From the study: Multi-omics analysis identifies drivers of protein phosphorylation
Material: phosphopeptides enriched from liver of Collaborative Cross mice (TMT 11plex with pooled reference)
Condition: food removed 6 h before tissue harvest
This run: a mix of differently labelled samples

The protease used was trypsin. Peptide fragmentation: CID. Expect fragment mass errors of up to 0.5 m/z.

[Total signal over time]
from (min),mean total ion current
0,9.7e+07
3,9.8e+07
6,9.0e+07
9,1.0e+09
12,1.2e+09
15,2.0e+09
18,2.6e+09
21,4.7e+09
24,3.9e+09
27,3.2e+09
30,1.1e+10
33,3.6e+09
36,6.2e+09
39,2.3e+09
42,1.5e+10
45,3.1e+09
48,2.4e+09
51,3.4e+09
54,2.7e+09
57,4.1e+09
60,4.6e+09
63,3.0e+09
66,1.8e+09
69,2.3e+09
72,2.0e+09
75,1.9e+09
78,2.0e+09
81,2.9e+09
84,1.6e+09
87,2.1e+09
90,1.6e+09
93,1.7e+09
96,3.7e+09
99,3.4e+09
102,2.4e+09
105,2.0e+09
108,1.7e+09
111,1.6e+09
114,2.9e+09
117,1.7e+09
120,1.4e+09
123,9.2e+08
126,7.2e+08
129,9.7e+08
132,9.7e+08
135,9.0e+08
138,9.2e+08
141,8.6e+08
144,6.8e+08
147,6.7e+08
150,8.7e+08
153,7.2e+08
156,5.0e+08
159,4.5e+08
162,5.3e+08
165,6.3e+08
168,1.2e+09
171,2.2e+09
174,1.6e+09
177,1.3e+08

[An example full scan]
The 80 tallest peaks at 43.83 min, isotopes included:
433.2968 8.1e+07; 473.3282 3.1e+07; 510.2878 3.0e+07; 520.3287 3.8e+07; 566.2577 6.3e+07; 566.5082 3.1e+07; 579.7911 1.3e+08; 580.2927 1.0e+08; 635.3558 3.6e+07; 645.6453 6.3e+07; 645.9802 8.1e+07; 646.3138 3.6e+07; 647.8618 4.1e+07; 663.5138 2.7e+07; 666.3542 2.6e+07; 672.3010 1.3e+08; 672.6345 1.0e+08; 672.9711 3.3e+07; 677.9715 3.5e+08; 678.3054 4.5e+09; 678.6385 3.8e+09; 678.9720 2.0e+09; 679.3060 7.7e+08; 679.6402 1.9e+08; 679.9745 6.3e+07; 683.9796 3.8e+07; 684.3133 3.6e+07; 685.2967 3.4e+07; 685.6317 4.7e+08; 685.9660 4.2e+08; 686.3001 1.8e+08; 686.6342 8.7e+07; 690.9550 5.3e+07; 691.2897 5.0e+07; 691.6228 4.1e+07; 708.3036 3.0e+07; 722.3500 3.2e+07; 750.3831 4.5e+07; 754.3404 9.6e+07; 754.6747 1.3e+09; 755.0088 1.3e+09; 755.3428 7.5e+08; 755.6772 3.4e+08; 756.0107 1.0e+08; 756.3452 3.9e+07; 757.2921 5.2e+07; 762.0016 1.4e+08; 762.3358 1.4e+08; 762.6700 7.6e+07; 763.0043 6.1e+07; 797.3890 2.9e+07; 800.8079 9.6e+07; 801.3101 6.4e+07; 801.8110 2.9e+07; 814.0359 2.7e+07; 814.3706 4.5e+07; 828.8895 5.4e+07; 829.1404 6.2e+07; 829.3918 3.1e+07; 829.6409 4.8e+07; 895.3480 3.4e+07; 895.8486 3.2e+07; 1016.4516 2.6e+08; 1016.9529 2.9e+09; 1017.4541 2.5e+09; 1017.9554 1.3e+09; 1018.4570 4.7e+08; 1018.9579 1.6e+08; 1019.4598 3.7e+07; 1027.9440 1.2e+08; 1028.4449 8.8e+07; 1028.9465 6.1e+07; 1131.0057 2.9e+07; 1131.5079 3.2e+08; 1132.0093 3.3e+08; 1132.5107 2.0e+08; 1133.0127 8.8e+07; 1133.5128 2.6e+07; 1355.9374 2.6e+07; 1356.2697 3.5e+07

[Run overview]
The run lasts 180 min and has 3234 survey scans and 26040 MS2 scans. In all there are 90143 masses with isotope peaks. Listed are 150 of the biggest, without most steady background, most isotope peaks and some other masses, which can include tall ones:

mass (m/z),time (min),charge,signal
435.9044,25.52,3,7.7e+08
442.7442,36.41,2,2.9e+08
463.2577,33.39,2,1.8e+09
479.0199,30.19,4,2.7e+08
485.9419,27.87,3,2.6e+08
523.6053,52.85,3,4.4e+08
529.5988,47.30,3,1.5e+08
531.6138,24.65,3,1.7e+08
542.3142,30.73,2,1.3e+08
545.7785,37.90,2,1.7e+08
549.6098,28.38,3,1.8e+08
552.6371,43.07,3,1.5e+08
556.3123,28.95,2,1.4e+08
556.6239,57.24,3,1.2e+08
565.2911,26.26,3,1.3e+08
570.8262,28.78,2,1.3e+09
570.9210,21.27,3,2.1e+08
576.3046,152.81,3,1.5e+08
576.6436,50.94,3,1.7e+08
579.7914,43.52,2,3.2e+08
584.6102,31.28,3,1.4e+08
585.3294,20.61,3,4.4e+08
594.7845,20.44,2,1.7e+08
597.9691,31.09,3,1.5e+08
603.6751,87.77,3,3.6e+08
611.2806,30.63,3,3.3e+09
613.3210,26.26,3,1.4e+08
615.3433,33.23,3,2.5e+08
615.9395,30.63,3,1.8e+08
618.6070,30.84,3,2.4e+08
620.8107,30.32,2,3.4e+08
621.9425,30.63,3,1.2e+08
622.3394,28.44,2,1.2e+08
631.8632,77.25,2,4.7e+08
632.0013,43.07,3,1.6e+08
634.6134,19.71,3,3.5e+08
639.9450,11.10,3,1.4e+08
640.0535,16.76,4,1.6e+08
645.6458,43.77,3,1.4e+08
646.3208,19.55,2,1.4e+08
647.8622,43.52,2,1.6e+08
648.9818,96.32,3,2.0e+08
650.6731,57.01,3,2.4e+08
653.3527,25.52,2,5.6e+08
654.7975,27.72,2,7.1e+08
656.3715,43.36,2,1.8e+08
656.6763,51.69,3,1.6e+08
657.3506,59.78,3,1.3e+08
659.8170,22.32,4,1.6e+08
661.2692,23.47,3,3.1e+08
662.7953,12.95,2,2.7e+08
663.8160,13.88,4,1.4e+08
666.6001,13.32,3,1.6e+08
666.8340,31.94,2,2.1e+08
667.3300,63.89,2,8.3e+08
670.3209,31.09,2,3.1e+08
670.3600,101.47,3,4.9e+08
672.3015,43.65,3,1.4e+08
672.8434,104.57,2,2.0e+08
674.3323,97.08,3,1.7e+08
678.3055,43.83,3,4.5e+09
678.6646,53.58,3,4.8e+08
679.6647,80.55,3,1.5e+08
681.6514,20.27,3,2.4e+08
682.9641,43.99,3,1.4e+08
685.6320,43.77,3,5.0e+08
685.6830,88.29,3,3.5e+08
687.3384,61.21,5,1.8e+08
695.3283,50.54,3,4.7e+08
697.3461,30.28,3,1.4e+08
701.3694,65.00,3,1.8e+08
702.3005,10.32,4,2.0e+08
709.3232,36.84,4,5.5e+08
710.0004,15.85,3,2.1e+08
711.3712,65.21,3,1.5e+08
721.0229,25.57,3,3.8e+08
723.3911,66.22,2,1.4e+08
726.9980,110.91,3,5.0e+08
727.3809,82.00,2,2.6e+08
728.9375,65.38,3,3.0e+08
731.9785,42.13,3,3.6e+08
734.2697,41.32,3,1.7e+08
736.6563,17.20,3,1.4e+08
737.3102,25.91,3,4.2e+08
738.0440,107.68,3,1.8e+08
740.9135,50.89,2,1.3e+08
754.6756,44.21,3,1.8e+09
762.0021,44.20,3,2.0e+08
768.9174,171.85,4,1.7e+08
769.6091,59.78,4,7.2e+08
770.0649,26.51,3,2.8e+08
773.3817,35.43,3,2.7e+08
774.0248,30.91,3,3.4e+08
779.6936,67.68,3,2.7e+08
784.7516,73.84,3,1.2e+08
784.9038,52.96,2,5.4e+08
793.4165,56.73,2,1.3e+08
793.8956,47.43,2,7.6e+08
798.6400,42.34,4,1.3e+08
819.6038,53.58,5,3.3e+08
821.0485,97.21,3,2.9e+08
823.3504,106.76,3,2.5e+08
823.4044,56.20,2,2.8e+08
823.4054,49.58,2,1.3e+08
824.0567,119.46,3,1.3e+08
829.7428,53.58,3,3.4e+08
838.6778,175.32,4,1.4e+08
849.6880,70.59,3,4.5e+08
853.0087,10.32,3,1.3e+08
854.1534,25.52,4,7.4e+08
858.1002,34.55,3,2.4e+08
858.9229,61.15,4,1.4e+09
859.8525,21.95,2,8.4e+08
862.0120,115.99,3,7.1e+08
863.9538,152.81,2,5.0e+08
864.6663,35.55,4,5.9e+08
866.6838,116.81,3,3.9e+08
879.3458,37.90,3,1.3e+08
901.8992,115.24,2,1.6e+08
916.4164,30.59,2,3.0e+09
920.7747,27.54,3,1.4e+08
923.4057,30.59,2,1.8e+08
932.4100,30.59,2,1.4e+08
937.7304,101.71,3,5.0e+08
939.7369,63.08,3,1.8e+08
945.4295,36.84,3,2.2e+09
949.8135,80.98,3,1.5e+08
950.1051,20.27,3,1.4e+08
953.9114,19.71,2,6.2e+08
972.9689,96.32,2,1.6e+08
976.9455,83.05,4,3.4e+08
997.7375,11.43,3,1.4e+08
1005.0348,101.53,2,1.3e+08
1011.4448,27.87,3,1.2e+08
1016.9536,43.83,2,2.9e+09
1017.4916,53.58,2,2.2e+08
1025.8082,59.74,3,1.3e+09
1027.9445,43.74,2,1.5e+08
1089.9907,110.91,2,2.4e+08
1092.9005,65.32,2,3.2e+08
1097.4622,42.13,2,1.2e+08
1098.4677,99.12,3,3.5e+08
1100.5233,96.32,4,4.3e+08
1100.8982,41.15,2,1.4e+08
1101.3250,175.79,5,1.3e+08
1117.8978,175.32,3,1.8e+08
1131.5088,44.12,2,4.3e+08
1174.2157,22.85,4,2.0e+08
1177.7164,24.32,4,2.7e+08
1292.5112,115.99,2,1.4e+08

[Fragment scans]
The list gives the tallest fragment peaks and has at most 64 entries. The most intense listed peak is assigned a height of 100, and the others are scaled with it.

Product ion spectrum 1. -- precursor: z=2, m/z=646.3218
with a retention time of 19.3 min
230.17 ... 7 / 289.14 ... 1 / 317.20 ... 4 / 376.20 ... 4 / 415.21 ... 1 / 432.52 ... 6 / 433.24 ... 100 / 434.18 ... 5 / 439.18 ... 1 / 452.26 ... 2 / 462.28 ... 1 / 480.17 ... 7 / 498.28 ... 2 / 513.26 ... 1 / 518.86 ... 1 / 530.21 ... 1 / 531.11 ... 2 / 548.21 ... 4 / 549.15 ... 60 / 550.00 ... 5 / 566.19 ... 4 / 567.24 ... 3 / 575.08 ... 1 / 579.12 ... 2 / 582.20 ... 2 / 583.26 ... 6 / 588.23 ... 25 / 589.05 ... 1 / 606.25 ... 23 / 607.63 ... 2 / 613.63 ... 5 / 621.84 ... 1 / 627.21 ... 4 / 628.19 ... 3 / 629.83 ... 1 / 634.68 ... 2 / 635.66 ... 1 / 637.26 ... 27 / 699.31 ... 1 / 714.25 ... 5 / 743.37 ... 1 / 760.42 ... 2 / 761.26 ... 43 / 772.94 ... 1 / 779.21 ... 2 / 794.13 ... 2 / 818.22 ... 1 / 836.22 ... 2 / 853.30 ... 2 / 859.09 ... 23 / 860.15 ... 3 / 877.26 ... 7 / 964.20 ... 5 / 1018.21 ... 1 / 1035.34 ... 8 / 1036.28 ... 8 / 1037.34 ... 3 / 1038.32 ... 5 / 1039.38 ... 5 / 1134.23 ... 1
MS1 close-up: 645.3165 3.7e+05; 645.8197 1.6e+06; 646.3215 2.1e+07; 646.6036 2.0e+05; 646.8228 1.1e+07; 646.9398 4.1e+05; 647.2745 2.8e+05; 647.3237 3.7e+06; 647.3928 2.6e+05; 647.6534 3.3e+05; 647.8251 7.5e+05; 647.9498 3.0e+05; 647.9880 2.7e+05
Possible identities:
  (tmt)-SYS(ph)PDGK(tmt) (99%)
Fragment assignments:
* 433.24 = y2
* 549.15 = b3-H3PO4
* 761.26 = b5-H3PO4
* 637.26 = p-H2O²⁺
* 859.09 = b5
* 877.26 = y6-H3PO4
* 480.17 = b2
* 550.00 = b3-H3PO4+i
* 434.18 = y2+i
* 714.25 = y5-H3PO4
* 627.21 = y4-H2O
* 548.21 = y3
* 317.20 = b1
* 376.20 = y1
* 860.15 = b5+i
* 818.22 = b6-H3PO4

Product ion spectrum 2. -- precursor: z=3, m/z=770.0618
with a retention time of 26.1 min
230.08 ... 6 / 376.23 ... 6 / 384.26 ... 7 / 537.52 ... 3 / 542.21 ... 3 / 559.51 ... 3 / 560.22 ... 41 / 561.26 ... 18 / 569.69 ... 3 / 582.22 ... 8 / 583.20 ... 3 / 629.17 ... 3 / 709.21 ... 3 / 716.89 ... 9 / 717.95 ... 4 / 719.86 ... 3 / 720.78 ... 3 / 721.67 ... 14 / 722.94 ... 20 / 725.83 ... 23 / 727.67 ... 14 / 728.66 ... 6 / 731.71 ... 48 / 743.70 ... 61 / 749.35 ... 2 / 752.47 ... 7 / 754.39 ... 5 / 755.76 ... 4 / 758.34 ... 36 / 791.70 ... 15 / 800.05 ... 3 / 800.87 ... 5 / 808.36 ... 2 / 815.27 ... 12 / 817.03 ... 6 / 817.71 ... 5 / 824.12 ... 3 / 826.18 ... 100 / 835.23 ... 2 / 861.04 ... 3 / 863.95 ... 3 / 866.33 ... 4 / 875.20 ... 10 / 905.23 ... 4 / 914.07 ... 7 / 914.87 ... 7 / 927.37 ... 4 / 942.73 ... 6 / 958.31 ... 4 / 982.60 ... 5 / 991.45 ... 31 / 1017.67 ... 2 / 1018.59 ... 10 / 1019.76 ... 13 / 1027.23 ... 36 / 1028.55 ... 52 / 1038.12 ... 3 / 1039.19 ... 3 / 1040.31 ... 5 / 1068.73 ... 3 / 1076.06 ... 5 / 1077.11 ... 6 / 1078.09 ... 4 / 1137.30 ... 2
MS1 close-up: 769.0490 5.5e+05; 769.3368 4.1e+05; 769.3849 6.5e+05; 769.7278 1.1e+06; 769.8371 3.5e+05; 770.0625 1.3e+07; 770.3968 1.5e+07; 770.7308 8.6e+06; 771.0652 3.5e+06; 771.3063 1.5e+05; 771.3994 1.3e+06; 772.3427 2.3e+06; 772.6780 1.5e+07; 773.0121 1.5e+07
Possible identities:
  (tmt)-PGPTPSGTNVGSSGRS(ph)PSK(tmt) (95%)
Fragment assignments:
* 826.18 = b16-H3PO4²⁺
* 743.70 = y12²⁺
* 560.22 = y3
* 1027.23 = y7
* 991.45 = y18²⁺
* 722.94 = y13-H3PO4²⁺
* 561.26 = y3+i
* 791.70 = b15²⁺
* 815.27 = y14²⁺
* 875.20 = b16²⁺
* 582.22 = b4
* 384.26 = b2
* 376.23 = y1
* 629.17 = y4-H3PO4
* 583.20 = b4+i
* 863.95 = y15²⁺
* 542.21 = y3-H2O
* 709.21 = y4-H2O

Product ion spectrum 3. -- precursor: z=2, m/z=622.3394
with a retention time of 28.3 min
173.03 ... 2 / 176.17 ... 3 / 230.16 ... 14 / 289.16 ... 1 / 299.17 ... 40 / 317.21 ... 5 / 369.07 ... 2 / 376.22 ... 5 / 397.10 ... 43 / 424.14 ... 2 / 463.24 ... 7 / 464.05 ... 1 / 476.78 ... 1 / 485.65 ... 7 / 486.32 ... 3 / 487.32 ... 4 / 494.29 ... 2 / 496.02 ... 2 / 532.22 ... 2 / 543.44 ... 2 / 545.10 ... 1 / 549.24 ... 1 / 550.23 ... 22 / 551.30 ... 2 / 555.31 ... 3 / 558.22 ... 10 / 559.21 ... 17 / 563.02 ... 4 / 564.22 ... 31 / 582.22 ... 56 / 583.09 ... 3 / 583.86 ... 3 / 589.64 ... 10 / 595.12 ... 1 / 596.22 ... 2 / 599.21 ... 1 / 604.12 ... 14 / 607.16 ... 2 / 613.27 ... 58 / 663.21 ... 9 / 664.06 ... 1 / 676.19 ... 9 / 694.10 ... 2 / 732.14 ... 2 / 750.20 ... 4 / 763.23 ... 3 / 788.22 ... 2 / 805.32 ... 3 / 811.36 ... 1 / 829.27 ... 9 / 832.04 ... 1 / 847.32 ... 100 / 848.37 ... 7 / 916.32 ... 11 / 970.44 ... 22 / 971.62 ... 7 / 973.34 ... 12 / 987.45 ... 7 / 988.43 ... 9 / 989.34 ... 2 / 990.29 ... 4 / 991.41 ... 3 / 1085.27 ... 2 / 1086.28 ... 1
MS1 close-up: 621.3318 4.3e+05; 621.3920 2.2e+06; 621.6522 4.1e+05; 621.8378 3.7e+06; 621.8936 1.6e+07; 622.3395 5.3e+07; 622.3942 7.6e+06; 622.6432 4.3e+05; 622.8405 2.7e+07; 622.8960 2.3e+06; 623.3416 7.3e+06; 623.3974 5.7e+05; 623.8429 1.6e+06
Possible identities:
  (tmt)-S(ph)PSLSSK(tmt) (99%)
Fragment assignments:
* 847.32 = y6
* 613.27 = p-H2O²⁺
* 397.10 = b1
* 550.23 = y3
* 663.21 = y4
* 676.19 = b4-H2O
* 463.24 = y2
* 848.37 = y6+i
* 376.22 = y1
* 563.02 = b3-H2O
* 763.23 = b5-H2O
* 424.14 = y6²⁺
* 369.07 = a1
* 596.22 = b4-H3PO4
* 551.30 = y3+i
* 464.05 = y2+i
* 664.06 = y4+i

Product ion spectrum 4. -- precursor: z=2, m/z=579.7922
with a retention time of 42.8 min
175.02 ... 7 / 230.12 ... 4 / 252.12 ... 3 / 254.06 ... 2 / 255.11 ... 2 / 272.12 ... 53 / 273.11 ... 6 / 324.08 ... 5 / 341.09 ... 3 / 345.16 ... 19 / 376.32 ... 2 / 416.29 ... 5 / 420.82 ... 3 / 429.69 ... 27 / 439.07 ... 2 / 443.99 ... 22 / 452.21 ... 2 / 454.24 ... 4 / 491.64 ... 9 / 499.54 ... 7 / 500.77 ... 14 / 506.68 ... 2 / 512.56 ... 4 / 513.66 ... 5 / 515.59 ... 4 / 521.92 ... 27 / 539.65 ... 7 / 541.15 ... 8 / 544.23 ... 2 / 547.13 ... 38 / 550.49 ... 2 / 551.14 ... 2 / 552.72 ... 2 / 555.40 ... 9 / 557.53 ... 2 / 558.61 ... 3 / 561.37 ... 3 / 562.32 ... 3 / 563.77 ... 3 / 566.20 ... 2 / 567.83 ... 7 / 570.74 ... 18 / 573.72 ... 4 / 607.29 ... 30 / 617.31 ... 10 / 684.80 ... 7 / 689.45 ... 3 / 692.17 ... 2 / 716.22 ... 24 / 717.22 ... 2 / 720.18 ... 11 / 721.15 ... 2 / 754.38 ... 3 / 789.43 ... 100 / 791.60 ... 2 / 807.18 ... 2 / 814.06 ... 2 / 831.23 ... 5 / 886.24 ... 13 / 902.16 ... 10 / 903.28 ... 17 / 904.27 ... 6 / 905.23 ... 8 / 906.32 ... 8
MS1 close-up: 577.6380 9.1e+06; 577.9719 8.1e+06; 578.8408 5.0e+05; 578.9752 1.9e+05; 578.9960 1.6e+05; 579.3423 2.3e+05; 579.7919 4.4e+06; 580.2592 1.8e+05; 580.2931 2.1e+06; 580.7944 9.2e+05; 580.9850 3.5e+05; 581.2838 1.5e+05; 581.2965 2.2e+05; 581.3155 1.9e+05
Possible identities:
  (tmt)-DVYLS(ph)PR (99%)
Fragment assignments:
* 789.43 = b5-H3PO4
* 272.12 = y2
* 607.29 = b3
* 716.22 = y6-H3PO4
* 345.16 = b1
* 570.74 = p-H2O²⁺
* 617.31 = y5-H3PO4
* 175.02 = y1
* 416.29 = a2
* 454.24 = y4-H3PO4
* 341.09 = y3-H3PO4
* 255.11 = y2-NH3
* 717.22 = y6-H3PO4+i
* 254.06 = y2-H2O
* 439.07 = y3

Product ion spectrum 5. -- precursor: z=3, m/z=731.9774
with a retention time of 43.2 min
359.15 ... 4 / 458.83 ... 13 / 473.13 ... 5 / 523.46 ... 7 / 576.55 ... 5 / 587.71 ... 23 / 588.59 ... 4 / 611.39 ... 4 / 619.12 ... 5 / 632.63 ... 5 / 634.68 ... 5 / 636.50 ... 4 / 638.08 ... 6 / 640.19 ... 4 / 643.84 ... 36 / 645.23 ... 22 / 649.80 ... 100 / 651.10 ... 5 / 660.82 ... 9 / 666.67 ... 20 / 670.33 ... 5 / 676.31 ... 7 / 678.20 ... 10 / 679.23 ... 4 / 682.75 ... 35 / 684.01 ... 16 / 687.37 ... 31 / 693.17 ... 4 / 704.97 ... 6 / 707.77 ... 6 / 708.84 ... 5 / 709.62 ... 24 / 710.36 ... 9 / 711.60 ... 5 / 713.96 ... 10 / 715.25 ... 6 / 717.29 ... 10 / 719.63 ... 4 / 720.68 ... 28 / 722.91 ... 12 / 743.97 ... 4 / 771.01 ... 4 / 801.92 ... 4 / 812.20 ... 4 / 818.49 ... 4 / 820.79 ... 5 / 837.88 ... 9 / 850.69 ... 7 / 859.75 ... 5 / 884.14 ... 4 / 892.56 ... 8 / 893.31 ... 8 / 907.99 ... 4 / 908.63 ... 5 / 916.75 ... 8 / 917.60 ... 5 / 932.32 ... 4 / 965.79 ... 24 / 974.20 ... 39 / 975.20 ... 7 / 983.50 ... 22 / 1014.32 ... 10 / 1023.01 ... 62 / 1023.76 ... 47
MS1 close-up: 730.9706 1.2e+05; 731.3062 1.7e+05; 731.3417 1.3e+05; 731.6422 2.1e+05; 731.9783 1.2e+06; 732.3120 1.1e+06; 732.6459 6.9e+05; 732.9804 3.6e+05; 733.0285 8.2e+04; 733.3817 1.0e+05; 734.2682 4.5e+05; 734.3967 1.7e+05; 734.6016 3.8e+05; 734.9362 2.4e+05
Possible identities:
  (tmt)-ESLK(tmt)EEDES(ph)DDDNM (99%)
Fragment assignments:
* 1023.01 = b13²⁺
* 974.20 = b13-H3PO4²⁺
* 965.79 = b12²⁺
* 587.71 = b6²⁺
* 645.23 = b7²⁺
* 458.83 = b4²⁺
* 678.20 = y6-H3PO4
* 710.36 = b8²⁺
* 916.75 = b4 or b12-H3PO4²⁺
* 359.15 = b1
* 818.49 = y11²⁺
* 801.92 = b10-H3PO4²⁺
* 679.23 = y6-H3PO4+i

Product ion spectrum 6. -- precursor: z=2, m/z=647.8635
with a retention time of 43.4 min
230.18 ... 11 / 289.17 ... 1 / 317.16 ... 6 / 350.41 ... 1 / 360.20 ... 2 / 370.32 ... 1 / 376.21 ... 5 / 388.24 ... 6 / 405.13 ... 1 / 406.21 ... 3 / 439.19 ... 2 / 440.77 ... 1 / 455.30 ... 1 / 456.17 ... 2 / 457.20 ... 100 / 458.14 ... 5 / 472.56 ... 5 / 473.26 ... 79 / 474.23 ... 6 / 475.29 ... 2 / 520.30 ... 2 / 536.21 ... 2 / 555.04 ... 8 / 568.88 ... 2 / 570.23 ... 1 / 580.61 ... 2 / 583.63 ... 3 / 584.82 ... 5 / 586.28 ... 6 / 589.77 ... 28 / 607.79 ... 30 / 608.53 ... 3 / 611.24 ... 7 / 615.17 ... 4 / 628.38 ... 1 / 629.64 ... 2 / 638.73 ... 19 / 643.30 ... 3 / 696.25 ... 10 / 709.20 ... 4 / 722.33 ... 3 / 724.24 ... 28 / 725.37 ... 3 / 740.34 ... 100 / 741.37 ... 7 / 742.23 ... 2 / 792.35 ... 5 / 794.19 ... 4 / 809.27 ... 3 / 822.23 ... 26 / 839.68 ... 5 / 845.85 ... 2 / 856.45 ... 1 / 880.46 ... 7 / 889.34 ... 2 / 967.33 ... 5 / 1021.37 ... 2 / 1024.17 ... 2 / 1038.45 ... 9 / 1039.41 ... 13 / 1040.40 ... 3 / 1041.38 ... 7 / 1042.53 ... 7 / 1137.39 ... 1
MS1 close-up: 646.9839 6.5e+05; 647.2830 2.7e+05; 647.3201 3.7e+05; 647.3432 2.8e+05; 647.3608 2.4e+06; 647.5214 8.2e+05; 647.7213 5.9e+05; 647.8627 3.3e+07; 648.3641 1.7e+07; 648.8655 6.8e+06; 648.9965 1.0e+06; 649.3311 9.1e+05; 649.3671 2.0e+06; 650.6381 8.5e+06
Possible identities:
  (tmt)-SAS(ph)PGLPK(tmt) (99%)
Fragment assignments:
* 740.34 = y5
* 457.20 = b3-H3PO4
* 473.26 = y2
* 724.24 = b6-H3PO4
* 822.23 = b6
* 638.73 = p-H2O²⁺
* 555.04 = b3
* 880.46 = y7-H3PO4
* 741.37 = y5+i
* 611.24 = b5-H3PO4
* 474.23 = y2+i
* 388.24 = b2
* 586.28 = y3
* 317.16 = b1
* 458.14 = b3-H3PO4+i
* 376.21 = y1
* 709.20 = b5
* 809.27 = y6-H3PO4
* 722.33 = y5-H2O
* 725.37 = b6-H3PO4+i
* 643.30 = y4
* 889.34 = y6-H2O

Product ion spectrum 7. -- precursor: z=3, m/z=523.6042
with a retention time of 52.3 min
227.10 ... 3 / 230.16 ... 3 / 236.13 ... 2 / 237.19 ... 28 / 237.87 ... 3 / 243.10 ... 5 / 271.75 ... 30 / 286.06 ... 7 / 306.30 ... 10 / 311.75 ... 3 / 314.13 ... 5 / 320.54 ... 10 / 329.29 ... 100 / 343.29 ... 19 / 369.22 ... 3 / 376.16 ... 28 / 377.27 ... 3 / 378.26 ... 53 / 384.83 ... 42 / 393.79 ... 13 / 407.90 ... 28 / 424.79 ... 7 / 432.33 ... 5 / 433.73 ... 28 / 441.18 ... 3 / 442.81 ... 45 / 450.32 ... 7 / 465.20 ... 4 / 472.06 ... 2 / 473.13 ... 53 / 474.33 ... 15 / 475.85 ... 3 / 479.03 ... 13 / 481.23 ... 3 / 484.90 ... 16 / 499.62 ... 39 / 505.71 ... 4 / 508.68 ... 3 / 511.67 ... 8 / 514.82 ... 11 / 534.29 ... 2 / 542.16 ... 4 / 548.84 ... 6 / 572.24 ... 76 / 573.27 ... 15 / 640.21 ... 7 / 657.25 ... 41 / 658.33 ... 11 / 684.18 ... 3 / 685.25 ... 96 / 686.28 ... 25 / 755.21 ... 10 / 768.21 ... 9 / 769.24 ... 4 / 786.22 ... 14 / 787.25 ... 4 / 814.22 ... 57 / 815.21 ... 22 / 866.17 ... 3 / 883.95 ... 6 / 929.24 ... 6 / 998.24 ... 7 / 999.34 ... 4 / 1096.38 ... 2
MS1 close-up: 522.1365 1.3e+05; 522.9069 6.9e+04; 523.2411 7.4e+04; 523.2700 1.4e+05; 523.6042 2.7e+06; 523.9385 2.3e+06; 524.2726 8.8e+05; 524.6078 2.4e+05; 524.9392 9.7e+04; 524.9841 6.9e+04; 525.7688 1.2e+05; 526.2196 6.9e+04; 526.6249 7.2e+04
Possible identities:
  (tmt)-AGDVLEDS(ph)PK(tmt) (99%)
Fragment assignments:
* 329.29 = y4-H3PO4²⁺
* 685.25 = b5
* 572.24 = b4
* 814.22 = b6
* 378.26 = y4²⁺
* 473.13 = b3 or y2
* 442.81 = y5²⁺
* 657.25 = y4-H3PO4
* 271.75 = y3-H3PO4²⁺
* 237.19 = y2²⁺ or b3²⁺
* 376.16 = y1
* 433.73 = y5-H2O²⁺
* 407.90 = b6²⁺
* 686.28 = b5+i
* 815.21 = b6+i
* 343.29 = b5²⁺
* 573.27 = b4+i
* 786.22 = y5-H3PO4
* 393.79 = y5-H3PO4²⁺
* 658.33 = y4-H3PO4+i
* 755.21 = y4
* 320.54 = y3²⁺
* 450.32 = y6-H3PO4²⁺
* 640.21 = y3
* 929.24 = b7
* 465.20 = b7²⁺
* 542.16 = y3-H3PO4
* 787.25 = y5-H3PO4+i
* 377.27 = y1+i

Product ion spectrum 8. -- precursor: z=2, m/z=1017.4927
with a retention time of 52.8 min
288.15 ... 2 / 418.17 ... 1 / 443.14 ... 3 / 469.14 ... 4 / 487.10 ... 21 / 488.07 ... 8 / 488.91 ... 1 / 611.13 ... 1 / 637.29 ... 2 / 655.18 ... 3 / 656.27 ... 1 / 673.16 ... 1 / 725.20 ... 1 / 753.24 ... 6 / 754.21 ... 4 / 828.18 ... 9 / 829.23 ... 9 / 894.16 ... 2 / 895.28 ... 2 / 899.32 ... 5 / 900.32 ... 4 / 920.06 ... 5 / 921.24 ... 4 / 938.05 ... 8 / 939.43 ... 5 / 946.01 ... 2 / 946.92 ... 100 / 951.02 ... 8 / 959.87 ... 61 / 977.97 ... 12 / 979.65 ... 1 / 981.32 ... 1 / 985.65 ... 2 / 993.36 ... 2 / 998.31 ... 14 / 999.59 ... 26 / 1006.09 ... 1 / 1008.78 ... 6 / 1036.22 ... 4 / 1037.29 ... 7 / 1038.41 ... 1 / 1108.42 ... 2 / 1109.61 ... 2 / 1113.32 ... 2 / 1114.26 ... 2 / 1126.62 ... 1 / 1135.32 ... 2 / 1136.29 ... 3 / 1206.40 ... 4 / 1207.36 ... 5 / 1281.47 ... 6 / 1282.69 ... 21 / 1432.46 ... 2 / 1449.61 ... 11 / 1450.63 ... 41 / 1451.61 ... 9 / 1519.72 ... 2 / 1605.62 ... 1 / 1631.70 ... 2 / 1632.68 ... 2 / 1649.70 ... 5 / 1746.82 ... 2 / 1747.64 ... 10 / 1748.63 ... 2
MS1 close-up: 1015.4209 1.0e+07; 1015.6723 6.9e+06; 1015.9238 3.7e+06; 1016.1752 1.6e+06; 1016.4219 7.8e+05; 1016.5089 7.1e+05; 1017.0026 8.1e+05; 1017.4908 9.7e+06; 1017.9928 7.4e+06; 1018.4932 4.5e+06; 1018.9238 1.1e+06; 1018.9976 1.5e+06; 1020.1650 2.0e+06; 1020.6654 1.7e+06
Possible identities:
  (tmt)-STS(ph)PAPADVAPAQEDLR (90%)
Fragment assignments:
* 487.10 = b3-H3PO4
* 998.31 = y9
* 1449.61 = y14
* 828.18 = y7
* 488.07 = b3-H3PO4+i
* 1037.29 = b9-H3PO4
* 1281.47 = y12
* 753.24 = b5
* 899.32 = y8
* 1206.40 = b10
* 1036.22 = b8
* 900.32 = y8+i
* 655.18 = b5-H3PO4
* 1108.42 = b10-H3PO4
* 1631.70 = b14
* 288.15 = y2
* 1632.68 = b14+i
* 1038.41 = b9-H3PO4+i
* 418.17 = b2
* 656.27 = b5-H3PO4+i

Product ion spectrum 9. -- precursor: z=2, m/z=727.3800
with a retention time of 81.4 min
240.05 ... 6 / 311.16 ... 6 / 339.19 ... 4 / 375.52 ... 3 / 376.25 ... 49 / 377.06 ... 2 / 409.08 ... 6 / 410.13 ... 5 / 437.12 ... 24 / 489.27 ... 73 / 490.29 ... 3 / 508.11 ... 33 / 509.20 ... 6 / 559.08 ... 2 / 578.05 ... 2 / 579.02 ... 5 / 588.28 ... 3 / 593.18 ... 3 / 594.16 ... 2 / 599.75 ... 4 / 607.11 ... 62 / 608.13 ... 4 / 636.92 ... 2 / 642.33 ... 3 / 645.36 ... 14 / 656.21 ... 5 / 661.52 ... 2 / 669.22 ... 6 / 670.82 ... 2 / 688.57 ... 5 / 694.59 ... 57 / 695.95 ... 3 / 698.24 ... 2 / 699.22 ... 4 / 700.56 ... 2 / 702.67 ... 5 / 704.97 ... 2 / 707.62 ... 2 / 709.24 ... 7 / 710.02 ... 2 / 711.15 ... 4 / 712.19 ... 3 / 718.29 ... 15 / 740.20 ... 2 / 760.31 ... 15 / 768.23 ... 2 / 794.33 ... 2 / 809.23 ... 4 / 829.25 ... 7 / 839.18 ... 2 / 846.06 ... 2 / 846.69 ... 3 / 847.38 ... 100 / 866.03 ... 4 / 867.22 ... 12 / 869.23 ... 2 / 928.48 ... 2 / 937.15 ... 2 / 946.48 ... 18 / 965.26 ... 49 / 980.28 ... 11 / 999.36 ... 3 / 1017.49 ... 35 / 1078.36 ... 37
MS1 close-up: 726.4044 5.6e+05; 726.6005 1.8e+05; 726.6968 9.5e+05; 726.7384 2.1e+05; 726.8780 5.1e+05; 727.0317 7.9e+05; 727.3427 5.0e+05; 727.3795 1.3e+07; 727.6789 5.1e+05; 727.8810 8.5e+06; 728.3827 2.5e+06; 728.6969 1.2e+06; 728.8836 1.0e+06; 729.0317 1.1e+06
Possible identities:
  (ac)-AS(ph)GVAVSDGVIK(tmt) (99%)
Fragment assignments:
* 847.38 = y6
* 489.27 = y2
* 607.11 = b6
* 376.25 = y1
* 965.26 = b10
* 1078.36 = b11
* 1017.49 = y8
* 508.11 = b5
* 437.12 = b4
* 946.48 = y7
* 760.31 = y5
* 718.29 = p-H2O²⁺
* 645.36 = y4
* 867.22 = b10-H3PO4
* 980.28 = b11-H3PO4
* 240.05 = b3-H3PO4
* 409.08 = a4
* 410.13 = b5-H3PO4
* 339.19 = b4-H3PO4
* 809.23 = b8
* 711.15 = b8-H3PO4
* 608.13 = b6+i
* 490.29 = y2+i
* 588.28 = y3
* 377.06 = y1+i
* 768.23 = b9-H3PO4
* 928.48 = y7-H2O

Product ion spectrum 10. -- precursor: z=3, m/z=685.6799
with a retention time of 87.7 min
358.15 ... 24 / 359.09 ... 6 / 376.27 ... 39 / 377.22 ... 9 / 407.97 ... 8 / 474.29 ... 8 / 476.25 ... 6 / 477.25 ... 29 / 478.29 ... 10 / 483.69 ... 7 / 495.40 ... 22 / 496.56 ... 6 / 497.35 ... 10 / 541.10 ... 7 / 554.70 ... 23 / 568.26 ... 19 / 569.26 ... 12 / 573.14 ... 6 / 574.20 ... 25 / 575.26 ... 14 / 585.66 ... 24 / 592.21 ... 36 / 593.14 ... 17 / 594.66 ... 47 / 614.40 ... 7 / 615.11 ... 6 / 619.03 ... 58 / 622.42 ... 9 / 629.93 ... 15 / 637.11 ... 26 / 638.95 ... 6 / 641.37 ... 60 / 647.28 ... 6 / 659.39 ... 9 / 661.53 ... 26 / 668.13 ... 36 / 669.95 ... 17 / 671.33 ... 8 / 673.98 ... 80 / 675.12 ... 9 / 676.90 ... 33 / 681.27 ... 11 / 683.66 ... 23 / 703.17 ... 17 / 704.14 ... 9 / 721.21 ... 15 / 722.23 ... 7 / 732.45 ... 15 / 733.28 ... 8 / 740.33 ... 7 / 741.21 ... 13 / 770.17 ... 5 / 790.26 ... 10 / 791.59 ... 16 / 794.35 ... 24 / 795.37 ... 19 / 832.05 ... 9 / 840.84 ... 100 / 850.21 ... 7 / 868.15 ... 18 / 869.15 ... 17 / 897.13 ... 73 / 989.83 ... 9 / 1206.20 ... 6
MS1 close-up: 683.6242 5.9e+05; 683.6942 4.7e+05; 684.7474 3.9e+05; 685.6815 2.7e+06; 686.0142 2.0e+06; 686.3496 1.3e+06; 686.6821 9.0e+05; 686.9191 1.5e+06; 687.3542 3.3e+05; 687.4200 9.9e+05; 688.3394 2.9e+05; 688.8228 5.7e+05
Possible identities:
  (tmt)-QPLLLS(ph)EDEEDTK(tmt) (99%)
Fragment assignments:
* 840.84 = b12²⁺
* 619.03 = b9-H3PO4²⁺
* 376.27 = y1
* 592.21 = y3
* 668.13 = b9²⁺
* 477.25 = y2
* 358.15 = b1
* 794.35 = b5
* 554.70 = b8-H3PO4²⁺
* 568.26 = b3
* 593.14 = y3+i
* 791.59 = b12-H3PO4²⁺
* 721.21 = y4
* 732.45 = b10²⁺
* 681.27 = b4
* 478.29 = y2+i
* 790.26 = b11²⁺
* 377.22 = y1+i
* 474.29 = y6-H2O²⁺
* 483.69 = y6²⁺
* 850.21 = y5
* 722.23 = y4+i
* 638.95 = y9-H3PO4²⁺
* 359.09 = b1+i

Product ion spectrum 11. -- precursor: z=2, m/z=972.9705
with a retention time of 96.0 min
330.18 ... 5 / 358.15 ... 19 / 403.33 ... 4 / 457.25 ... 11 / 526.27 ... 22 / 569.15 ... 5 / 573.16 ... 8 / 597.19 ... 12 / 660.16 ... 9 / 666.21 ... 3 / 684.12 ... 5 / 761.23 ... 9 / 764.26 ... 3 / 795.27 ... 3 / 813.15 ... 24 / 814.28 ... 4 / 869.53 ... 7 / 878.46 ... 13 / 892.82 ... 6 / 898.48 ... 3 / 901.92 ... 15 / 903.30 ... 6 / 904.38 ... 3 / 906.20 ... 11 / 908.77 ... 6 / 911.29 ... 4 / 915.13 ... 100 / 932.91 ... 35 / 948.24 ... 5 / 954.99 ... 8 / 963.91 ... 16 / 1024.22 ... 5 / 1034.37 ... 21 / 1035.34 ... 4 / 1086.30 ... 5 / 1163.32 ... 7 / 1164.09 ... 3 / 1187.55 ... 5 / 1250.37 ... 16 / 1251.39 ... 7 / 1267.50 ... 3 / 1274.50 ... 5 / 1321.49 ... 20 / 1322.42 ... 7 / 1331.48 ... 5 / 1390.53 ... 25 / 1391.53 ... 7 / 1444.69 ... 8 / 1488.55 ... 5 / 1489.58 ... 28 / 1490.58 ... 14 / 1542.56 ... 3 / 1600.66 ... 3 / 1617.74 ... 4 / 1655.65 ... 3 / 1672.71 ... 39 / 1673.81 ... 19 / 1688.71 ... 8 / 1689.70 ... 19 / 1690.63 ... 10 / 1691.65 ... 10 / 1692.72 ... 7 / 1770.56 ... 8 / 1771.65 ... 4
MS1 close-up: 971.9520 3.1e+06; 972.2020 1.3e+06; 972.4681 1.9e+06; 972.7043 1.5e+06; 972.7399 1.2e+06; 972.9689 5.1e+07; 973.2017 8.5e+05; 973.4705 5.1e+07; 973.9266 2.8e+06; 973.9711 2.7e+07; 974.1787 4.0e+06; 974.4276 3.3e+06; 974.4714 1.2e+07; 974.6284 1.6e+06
Possible identities:
  (tmt)-QVS(ph)ASELC(cam)TSGILDR (98%)
Fragment assignments:
* 1672.71 = b14-H3PO4
* 1489.58 = y14-H3PO4
* 1390.53 = y13-H3PO4
* 813.15 = b6-H3PO4
* 526.27 = b3-H3PO4
* 1034.37 = y9
* 1321.49 = y12
* 358.15 = b1
* 1673.81 = b14-H3PO4+i
* 963.91 = p-H2O²⁺
* 1250.37 = y11
* 1490.58 = y14-H3PO4+i
* 597.19 = b4-H3PO4
* 457.25 = b2
* 761.23 = y7
* 660.16 = y6
* 1770.56 = b14
* 1444.69 = b12-H3PO4
* 573.16 = y5
* 1251.39 = y11+i
* 1391.53 = y13-H3PO4+i
* 1163.32 = y10
* 1322.42 = y12+i
* 903.30 = y8-H2O
* 1331.48 = b11-H3PO4
* 1024.22 = b7
* 1086.30 = b8-H3PO4
* 330.18 = a1
* 684.12 = b5-H3PO4
* 1488.55 = y13
* 1274.50 = b10-H3PO4
* 1187.55 = b9-H3PO4
* 1771.65 = b14+i
* 403.33 = y3
* 1035.34 = y9+i
* 814.28 = b6-H3PO4+i
* 911.29 = b6
* 1542.56 = b12
* 764.26 = b5-H2O
* 1655.65 = b13
* 1267.50 = b9-H2O

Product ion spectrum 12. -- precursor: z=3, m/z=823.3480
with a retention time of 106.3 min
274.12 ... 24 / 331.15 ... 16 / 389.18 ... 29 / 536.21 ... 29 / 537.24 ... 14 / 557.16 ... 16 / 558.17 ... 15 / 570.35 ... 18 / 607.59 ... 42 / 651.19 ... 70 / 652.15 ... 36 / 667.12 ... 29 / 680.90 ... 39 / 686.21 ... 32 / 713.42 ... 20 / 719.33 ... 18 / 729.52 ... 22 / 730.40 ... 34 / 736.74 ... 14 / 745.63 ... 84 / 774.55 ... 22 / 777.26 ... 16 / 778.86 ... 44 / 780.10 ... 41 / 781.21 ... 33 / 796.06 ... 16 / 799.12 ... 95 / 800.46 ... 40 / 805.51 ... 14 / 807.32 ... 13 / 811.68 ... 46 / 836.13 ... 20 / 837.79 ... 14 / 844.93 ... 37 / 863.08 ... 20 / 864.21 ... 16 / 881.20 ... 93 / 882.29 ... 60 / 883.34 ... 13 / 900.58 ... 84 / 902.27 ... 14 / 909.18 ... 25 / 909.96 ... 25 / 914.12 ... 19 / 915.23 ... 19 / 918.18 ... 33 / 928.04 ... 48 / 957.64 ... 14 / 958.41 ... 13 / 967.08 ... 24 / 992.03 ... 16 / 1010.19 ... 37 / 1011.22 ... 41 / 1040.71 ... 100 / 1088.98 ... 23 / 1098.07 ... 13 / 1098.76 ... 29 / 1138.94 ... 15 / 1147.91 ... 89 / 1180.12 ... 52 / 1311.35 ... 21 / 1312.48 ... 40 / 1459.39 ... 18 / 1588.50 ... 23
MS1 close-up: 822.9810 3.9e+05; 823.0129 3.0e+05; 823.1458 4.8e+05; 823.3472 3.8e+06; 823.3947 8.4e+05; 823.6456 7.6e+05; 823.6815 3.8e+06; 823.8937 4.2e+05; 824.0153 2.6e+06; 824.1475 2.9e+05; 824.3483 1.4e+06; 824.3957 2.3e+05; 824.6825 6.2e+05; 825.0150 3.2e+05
Possible identities:
  (tmt)-TPEELDDS(ph)DFETEDFDVR (98%)
Fragment assignments:
* 1040.71 = b15²⁺
* 799.12 = b5
* 881.20 = y7
* 1147.91 = b17²⁺
* 745.63 = b11-H3PO4²⁺
* 651.19 = y5
* 882.29 = y7+i
* 1011.22 = b7-H2O
* 680.90 = b10-H3PO4²⁺
* 844.93 = b12²⁺
* 1010.19 = y8
* 652.15 = y5+i
* 918.18 = b14-H3PO4²⁺
* 686.21 = b4
* 536.21 = y4
* 389.18 = y3
* 1098.76 = b17-H3PO4²⁺
* 909.18 = b13²⁺
* 967.08 = b14²⁺
* 274.12 = y2
* 1088.98 = b16-H2O²⁺
* 729.52 = b10²⁺
* 1311.35 = b9
* 914.12 = b6
* 331.15 = b1
* 796.06 = b12-H3PO4²⁺
* 557.16 = b3
* 957.64 = b14-H2O²⁺
* 537.24 = y4+i

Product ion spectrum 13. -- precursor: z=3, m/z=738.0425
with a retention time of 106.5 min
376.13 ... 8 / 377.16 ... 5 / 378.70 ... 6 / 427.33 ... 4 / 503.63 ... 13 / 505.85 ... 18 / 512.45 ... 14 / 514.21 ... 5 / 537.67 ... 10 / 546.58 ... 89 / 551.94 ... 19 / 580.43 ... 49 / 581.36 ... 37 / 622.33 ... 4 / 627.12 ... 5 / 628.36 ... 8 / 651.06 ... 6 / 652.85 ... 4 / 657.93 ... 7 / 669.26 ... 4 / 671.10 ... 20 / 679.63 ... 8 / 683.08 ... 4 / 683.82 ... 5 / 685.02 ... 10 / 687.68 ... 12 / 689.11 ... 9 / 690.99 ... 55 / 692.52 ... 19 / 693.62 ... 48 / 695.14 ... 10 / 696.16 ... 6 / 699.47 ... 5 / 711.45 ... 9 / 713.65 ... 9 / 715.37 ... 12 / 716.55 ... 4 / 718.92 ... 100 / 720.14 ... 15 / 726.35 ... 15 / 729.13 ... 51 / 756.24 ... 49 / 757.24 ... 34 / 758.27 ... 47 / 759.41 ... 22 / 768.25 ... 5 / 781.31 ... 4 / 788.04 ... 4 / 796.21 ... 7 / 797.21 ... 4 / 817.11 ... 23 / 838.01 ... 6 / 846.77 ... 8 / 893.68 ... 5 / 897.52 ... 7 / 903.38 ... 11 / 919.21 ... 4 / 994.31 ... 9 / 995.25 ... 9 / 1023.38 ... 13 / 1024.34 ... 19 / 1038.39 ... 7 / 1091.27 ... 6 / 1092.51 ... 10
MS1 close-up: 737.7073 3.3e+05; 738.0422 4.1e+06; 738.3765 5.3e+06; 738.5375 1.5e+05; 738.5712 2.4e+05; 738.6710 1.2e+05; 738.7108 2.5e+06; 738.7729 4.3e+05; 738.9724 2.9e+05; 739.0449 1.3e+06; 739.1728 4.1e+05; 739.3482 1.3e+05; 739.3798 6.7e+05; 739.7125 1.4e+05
Possible identities:
  (tmt)-FHLEPTS(ph)PPTTDGFK(tmt) (90%)
  (tmt)-FHLEPT(ph)SPPTTDGFK(tmt) (5%)
Fragment assignments under the best match:
* 546.58 = y8²⁺
* 729.13 = y11²⁺
* 756.24 = b4
* 580.43 = y3
* 817.11 = b12²⁺
* 512.45 = b7-H3PO4²⁺
* 376.13 = y1
* 897.52 = y6
* 378.70 = b4²⁺
* 514.21 = b2
* 427.33 = b5²⁺

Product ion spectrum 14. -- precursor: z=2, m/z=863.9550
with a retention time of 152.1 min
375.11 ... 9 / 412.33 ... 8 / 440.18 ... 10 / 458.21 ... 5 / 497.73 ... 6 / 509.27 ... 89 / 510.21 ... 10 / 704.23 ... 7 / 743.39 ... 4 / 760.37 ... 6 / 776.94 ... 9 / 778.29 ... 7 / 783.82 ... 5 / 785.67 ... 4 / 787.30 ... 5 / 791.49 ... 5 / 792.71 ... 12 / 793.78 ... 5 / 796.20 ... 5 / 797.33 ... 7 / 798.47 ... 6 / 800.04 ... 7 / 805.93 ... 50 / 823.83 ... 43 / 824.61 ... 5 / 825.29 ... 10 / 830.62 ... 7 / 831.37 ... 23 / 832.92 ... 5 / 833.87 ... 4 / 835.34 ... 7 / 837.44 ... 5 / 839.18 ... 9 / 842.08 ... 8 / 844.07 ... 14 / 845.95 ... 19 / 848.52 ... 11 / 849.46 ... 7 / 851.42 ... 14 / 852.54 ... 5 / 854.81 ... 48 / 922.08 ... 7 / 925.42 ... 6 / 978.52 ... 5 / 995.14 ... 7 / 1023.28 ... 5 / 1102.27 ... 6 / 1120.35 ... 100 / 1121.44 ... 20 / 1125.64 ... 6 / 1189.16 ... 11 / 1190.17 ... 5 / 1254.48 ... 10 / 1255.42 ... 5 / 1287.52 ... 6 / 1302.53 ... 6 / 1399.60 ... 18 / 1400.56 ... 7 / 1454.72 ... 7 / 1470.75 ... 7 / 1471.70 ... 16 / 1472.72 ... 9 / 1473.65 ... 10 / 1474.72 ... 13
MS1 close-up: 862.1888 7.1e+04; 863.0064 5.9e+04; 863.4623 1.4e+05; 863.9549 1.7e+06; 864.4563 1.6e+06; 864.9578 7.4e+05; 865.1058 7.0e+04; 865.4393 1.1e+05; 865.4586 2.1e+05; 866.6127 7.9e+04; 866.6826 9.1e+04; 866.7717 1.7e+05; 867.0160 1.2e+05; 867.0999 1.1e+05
Possible identities:
  (tmt)-PLS(ph)PTAFSLESLR (99%)
Fragment assignments:
* 1120.35 = y10
* 509.27 = b3-H3PO4
* 854.81 = p-H2O²⁺
* 1121.44 = y10+i
* 851.42 = y7
* 1254.48 = b10-H3PO4
* 440.18 = b2
* 510.21 = b3-H3PO4+i
* 375.11 = y3
* 412.33 = a2
* 778.29 = b6-H3PO4
* 1454.72 = b12-H3PO4
* 1125.64 = b9-H3PO4
* 1287.52 = y11
* 1302.53 = y12-H3PO4
* 925.42 = b7-H3PO4
* 787.30 = b5-H2O
* 1255.42 = b10-H3PO4+i
* 852.54 = y7+i

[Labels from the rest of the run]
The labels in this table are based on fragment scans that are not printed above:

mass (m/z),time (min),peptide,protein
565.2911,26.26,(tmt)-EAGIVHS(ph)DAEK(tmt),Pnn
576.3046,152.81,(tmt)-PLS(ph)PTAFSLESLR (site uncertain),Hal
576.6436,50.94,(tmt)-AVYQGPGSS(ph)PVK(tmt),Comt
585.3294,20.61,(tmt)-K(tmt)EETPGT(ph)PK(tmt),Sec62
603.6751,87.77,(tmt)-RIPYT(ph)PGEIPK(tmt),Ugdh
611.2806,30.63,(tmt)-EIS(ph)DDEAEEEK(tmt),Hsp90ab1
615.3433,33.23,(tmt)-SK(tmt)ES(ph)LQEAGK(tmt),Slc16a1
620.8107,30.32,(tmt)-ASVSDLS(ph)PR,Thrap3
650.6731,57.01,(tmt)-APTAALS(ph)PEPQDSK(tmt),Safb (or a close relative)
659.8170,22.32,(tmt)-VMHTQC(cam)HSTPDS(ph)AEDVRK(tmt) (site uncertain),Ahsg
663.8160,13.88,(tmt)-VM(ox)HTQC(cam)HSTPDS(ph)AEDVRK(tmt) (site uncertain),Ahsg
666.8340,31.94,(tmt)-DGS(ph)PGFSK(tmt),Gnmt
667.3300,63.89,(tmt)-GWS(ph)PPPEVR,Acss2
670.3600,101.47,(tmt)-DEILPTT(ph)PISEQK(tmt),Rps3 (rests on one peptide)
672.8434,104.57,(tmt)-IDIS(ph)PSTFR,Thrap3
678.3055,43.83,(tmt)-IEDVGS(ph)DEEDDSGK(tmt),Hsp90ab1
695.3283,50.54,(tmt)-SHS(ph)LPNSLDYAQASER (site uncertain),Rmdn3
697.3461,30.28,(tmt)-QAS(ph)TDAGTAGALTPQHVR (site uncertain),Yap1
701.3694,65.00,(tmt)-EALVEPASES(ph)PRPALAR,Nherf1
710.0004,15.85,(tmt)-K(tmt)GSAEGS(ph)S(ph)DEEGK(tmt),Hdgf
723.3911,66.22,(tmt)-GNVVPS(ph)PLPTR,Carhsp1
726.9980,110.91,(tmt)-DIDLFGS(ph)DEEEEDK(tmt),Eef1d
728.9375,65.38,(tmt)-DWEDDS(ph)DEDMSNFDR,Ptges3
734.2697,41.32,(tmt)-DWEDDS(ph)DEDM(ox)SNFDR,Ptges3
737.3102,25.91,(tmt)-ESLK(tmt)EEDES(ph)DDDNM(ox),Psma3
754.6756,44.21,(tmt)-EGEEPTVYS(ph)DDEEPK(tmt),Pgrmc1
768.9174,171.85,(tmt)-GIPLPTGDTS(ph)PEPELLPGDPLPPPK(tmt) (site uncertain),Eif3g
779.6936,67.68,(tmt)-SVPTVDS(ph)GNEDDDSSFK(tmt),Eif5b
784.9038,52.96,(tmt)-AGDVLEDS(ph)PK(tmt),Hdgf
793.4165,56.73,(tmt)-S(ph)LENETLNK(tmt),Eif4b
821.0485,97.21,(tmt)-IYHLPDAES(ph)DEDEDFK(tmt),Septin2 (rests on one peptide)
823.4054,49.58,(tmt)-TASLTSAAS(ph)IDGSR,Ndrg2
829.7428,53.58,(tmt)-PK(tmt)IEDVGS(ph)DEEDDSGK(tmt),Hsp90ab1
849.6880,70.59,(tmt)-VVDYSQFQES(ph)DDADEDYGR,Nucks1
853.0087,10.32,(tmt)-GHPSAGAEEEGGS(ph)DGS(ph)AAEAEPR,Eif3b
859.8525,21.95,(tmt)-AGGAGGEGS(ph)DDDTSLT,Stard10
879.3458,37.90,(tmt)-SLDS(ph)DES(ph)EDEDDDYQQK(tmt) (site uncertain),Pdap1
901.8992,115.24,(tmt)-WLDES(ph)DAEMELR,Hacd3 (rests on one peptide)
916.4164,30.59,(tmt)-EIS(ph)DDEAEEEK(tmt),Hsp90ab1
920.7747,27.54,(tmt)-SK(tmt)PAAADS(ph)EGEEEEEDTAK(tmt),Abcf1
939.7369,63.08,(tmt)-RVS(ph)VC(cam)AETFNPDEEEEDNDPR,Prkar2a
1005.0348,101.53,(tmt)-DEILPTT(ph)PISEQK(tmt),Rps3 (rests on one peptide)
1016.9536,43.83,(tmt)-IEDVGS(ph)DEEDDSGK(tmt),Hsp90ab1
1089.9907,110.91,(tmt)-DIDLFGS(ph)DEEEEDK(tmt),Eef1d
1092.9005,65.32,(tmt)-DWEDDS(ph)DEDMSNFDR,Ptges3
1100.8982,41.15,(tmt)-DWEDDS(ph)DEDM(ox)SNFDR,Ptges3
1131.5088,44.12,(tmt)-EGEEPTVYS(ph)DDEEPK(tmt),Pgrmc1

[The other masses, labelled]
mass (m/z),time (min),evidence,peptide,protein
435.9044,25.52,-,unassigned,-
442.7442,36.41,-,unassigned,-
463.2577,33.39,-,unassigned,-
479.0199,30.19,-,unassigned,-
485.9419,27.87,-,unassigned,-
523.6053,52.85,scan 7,(tmt)-AGDVLEDS(ph)PK(tmt),Hdgf
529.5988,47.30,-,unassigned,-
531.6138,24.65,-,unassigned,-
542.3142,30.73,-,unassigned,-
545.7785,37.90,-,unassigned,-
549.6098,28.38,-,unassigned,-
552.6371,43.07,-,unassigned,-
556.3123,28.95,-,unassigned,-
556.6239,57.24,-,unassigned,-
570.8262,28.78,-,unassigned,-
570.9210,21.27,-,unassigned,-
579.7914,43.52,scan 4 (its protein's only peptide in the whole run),(tmt)-DVYLS(ph)PR,Rbmx (or a close relative) (rests on one peptide)
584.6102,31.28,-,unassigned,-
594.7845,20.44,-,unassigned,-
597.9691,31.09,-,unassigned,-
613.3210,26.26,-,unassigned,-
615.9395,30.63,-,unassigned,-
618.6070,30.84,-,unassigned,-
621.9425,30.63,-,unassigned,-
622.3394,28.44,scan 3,(tmt)-S(ph)PSLSSK(tmt),Srrm1 (or a close relative)
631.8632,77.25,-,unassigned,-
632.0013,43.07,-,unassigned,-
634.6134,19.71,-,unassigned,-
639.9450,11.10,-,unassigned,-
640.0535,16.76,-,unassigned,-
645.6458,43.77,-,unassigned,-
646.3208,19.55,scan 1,(tmt)-SYS(ph)PDGK(tmt),Matr3
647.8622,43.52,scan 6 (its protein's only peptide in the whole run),(tmt)-SAS(ph)PGLPK(tmt),Set (rests on one peptide)
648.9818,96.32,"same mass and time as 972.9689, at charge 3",(tmt)-QVS(ph)ASELC(cam)TSGILDR,Eppk1
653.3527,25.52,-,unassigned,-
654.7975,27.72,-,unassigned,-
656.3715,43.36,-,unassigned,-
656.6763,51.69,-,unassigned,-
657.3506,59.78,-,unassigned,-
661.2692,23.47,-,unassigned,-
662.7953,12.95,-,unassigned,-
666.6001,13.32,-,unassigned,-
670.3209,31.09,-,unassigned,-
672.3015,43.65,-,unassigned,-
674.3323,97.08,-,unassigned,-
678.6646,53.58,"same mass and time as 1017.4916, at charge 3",(tmt)-STS(ph)PAPADVAPAQEDLR,G3bp1
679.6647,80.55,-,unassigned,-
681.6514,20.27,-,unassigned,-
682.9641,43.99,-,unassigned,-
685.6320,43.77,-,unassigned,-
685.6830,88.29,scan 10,(tmt)-QPLLLS(ph)EDEEDTK(tmt),Eif3c
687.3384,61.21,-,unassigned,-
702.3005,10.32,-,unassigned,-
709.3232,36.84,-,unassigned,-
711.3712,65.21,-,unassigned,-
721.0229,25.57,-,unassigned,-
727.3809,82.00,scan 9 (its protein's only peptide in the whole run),(ac)-AS(ph)GVAVSDGVIK(tmt),Cfl1 (rests on one peptide)
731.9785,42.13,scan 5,(tmt)-ESLK(tmt)EEDES(ph)DDDNM,Psma3
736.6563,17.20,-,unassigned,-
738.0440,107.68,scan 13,(tmt)-FHLEPTS(ph)PPTTDGFK(tmt) (site uncertain),Gys2
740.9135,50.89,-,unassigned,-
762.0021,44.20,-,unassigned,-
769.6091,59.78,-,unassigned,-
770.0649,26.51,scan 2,(tmt)-PGPTPSGTNVGSSGRS(ph)PSK(tmt),Sec61b
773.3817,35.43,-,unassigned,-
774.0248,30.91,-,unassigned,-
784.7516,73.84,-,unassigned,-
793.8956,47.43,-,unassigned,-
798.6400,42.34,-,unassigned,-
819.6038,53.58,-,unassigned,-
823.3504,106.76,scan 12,(tmt)-TPEELDDS(ph)DFETEDFDVR,Ctnna1
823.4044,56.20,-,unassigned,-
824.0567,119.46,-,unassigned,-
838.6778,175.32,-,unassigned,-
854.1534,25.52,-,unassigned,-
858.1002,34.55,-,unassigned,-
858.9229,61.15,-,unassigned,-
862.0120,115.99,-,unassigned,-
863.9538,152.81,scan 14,(tmt)-PLS(ph)PTAFSLESLR,Hal
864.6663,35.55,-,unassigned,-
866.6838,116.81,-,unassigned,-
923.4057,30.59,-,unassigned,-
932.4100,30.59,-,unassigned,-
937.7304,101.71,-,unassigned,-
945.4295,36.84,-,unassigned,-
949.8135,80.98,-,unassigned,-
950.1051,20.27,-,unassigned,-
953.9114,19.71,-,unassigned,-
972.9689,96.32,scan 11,(tmt)-QVS(ph)ASELC(cam)TSGILDR,Eppk1
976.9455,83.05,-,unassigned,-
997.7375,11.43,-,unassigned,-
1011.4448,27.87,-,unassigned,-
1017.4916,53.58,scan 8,(tmt)-STS(ph)PAPADVAPAQEDLR,G3bp1
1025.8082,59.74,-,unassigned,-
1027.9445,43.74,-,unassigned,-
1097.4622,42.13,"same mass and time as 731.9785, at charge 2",(tmt)-ESLK(tmt)EEDES(ph)DDDNM,Psma3
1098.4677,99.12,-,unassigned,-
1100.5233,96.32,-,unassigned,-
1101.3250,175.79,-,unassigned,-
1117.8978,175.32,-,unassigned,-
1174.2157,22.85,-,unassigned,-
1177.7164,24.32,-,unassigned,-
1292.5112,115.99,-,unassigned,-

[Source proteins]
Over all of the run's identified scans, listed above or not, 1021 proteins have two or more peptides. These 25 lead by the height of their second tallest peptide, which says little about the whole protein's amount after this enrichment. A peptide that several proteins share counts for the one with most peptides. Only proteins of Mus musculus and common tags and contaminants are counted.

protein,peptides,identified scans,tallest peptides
"Heat shock protein HSP 90-beta (Hsp90ab1, P11499)",14,30,4.5e+09 3.3e+09 3.4e+08
"Eukaryotic translation initiation factor 3 subunit C (Eif3c, Q8R1B4)",5,10,3.5e+08 2.9e+08 4.8e+06
"Hepatoma-derived growth factor (Hdgf, P51859)",4,7,5.4e+08 2.1e+08 6.7e+06
"Thyroid hormone receptor-associated protein 3 (Thrap3, Q569Z6)",14,20,3.4e+08 2.0e+08 1.1e+08
"Histidine ammonia-lyase (Hal, P35492)",5,18,5.0e+08 1.7e+08 9.2e+07
"ATP-binding cassette sub-family F member 1 (Abcf1, Q6P542)",8,21,1.4e+08 1.4e+08 1.1e+08
"Serine/arginine repetitive matrix protein 1 (Srrm1, Q52KI8)",23,41,2.9e+08 1.2e+08 1.2e+08
"Eukaryotic translation initiation factor 5B (Eif5b, Q05D44)",10,17,2.7e+08 1.1e+08 1.0e+08
"Glycogen [starch] synthase, liver (Gys2, Q8VCB3)",3,13,1.8e+08 1.1e+08 0
"Protein LYRIC (Mtdh, Q80WJ7)",7,11,1.2e+08 1.0e+08 5.9e+07
"Nucleolar protein 56 (Nop56, Q9D6Z1)",4,22,8.1e+07 8.0e+07 7.1e+05
"Bcl-2-associated transcription factor 1 (Bclaf1, Q8K019)",12,23,9.9e+07 7.5e+07 6.6e+07
"Ras GTPase-activating protein-binding protein 2 (G3bp2, Q3U931)",3,6,1.2e+08 7.5e+07 2.9e+06
"Heterogeneous nuclear ribonucleoproteins C1/C2 (Hnrnpc, Q9Z204)",8,19,1.4e+08 7.2e+07 3.7e+07
"Elongation factor 1-delta (Eef1d, P57776)",6,20,2.4e+08 7.0e+07 6.2e+07
"Apoptotic chromatin condensation inducer in the nucleus (Acin1, Q9JIX8)",11,22,7.0e+07 6.9e+07 5.1e+07
"Serine and arginine-rich splicing factor 11 (Srsf11, E9Q6E5)",5,11,9.3e+07 6.7e+07 5.9e+06
"Translocation protein SEC62 (Sec62, Q8BU14)",6,10,4.4e+08 6.6e+07 4.5e+07
"Nuclear ubiquitous casein and cyclin-dependent kinase substrate 1 (Nucks1, Q80XU3)",11,17,4.5e+08 5.7e+07 4.8e+07
"Pinin (Pnn, O35691)",5,8,1.3e+08 5.7e+07 7.1e+06
"Calnexin (Canx, P35564)",5,16,2.6e+09 5.5e+07 3.3e+07
"Spectrin beta chain, non-erythrocytic 1 (Sptbn1, Q62261)",6,10,1.2e+08 5.2e+07 1.9e+07
"17S U2 SnRNP complex component HTATSF1 (Htatsf1, Q8BGC0)",13,19,5.3e+07 5.1e+07 4.5e+07
"Serine/arginine repetitive matrix protein 2 (Srrm2, Q8BTI8)",41,75,5.9e+07 4.9e+07 3.9e+07
"Alpha-2-HS-glycoprotein (Ahsg, P29699)",4,17,1.6e+08 4.4e+07 2.5e+07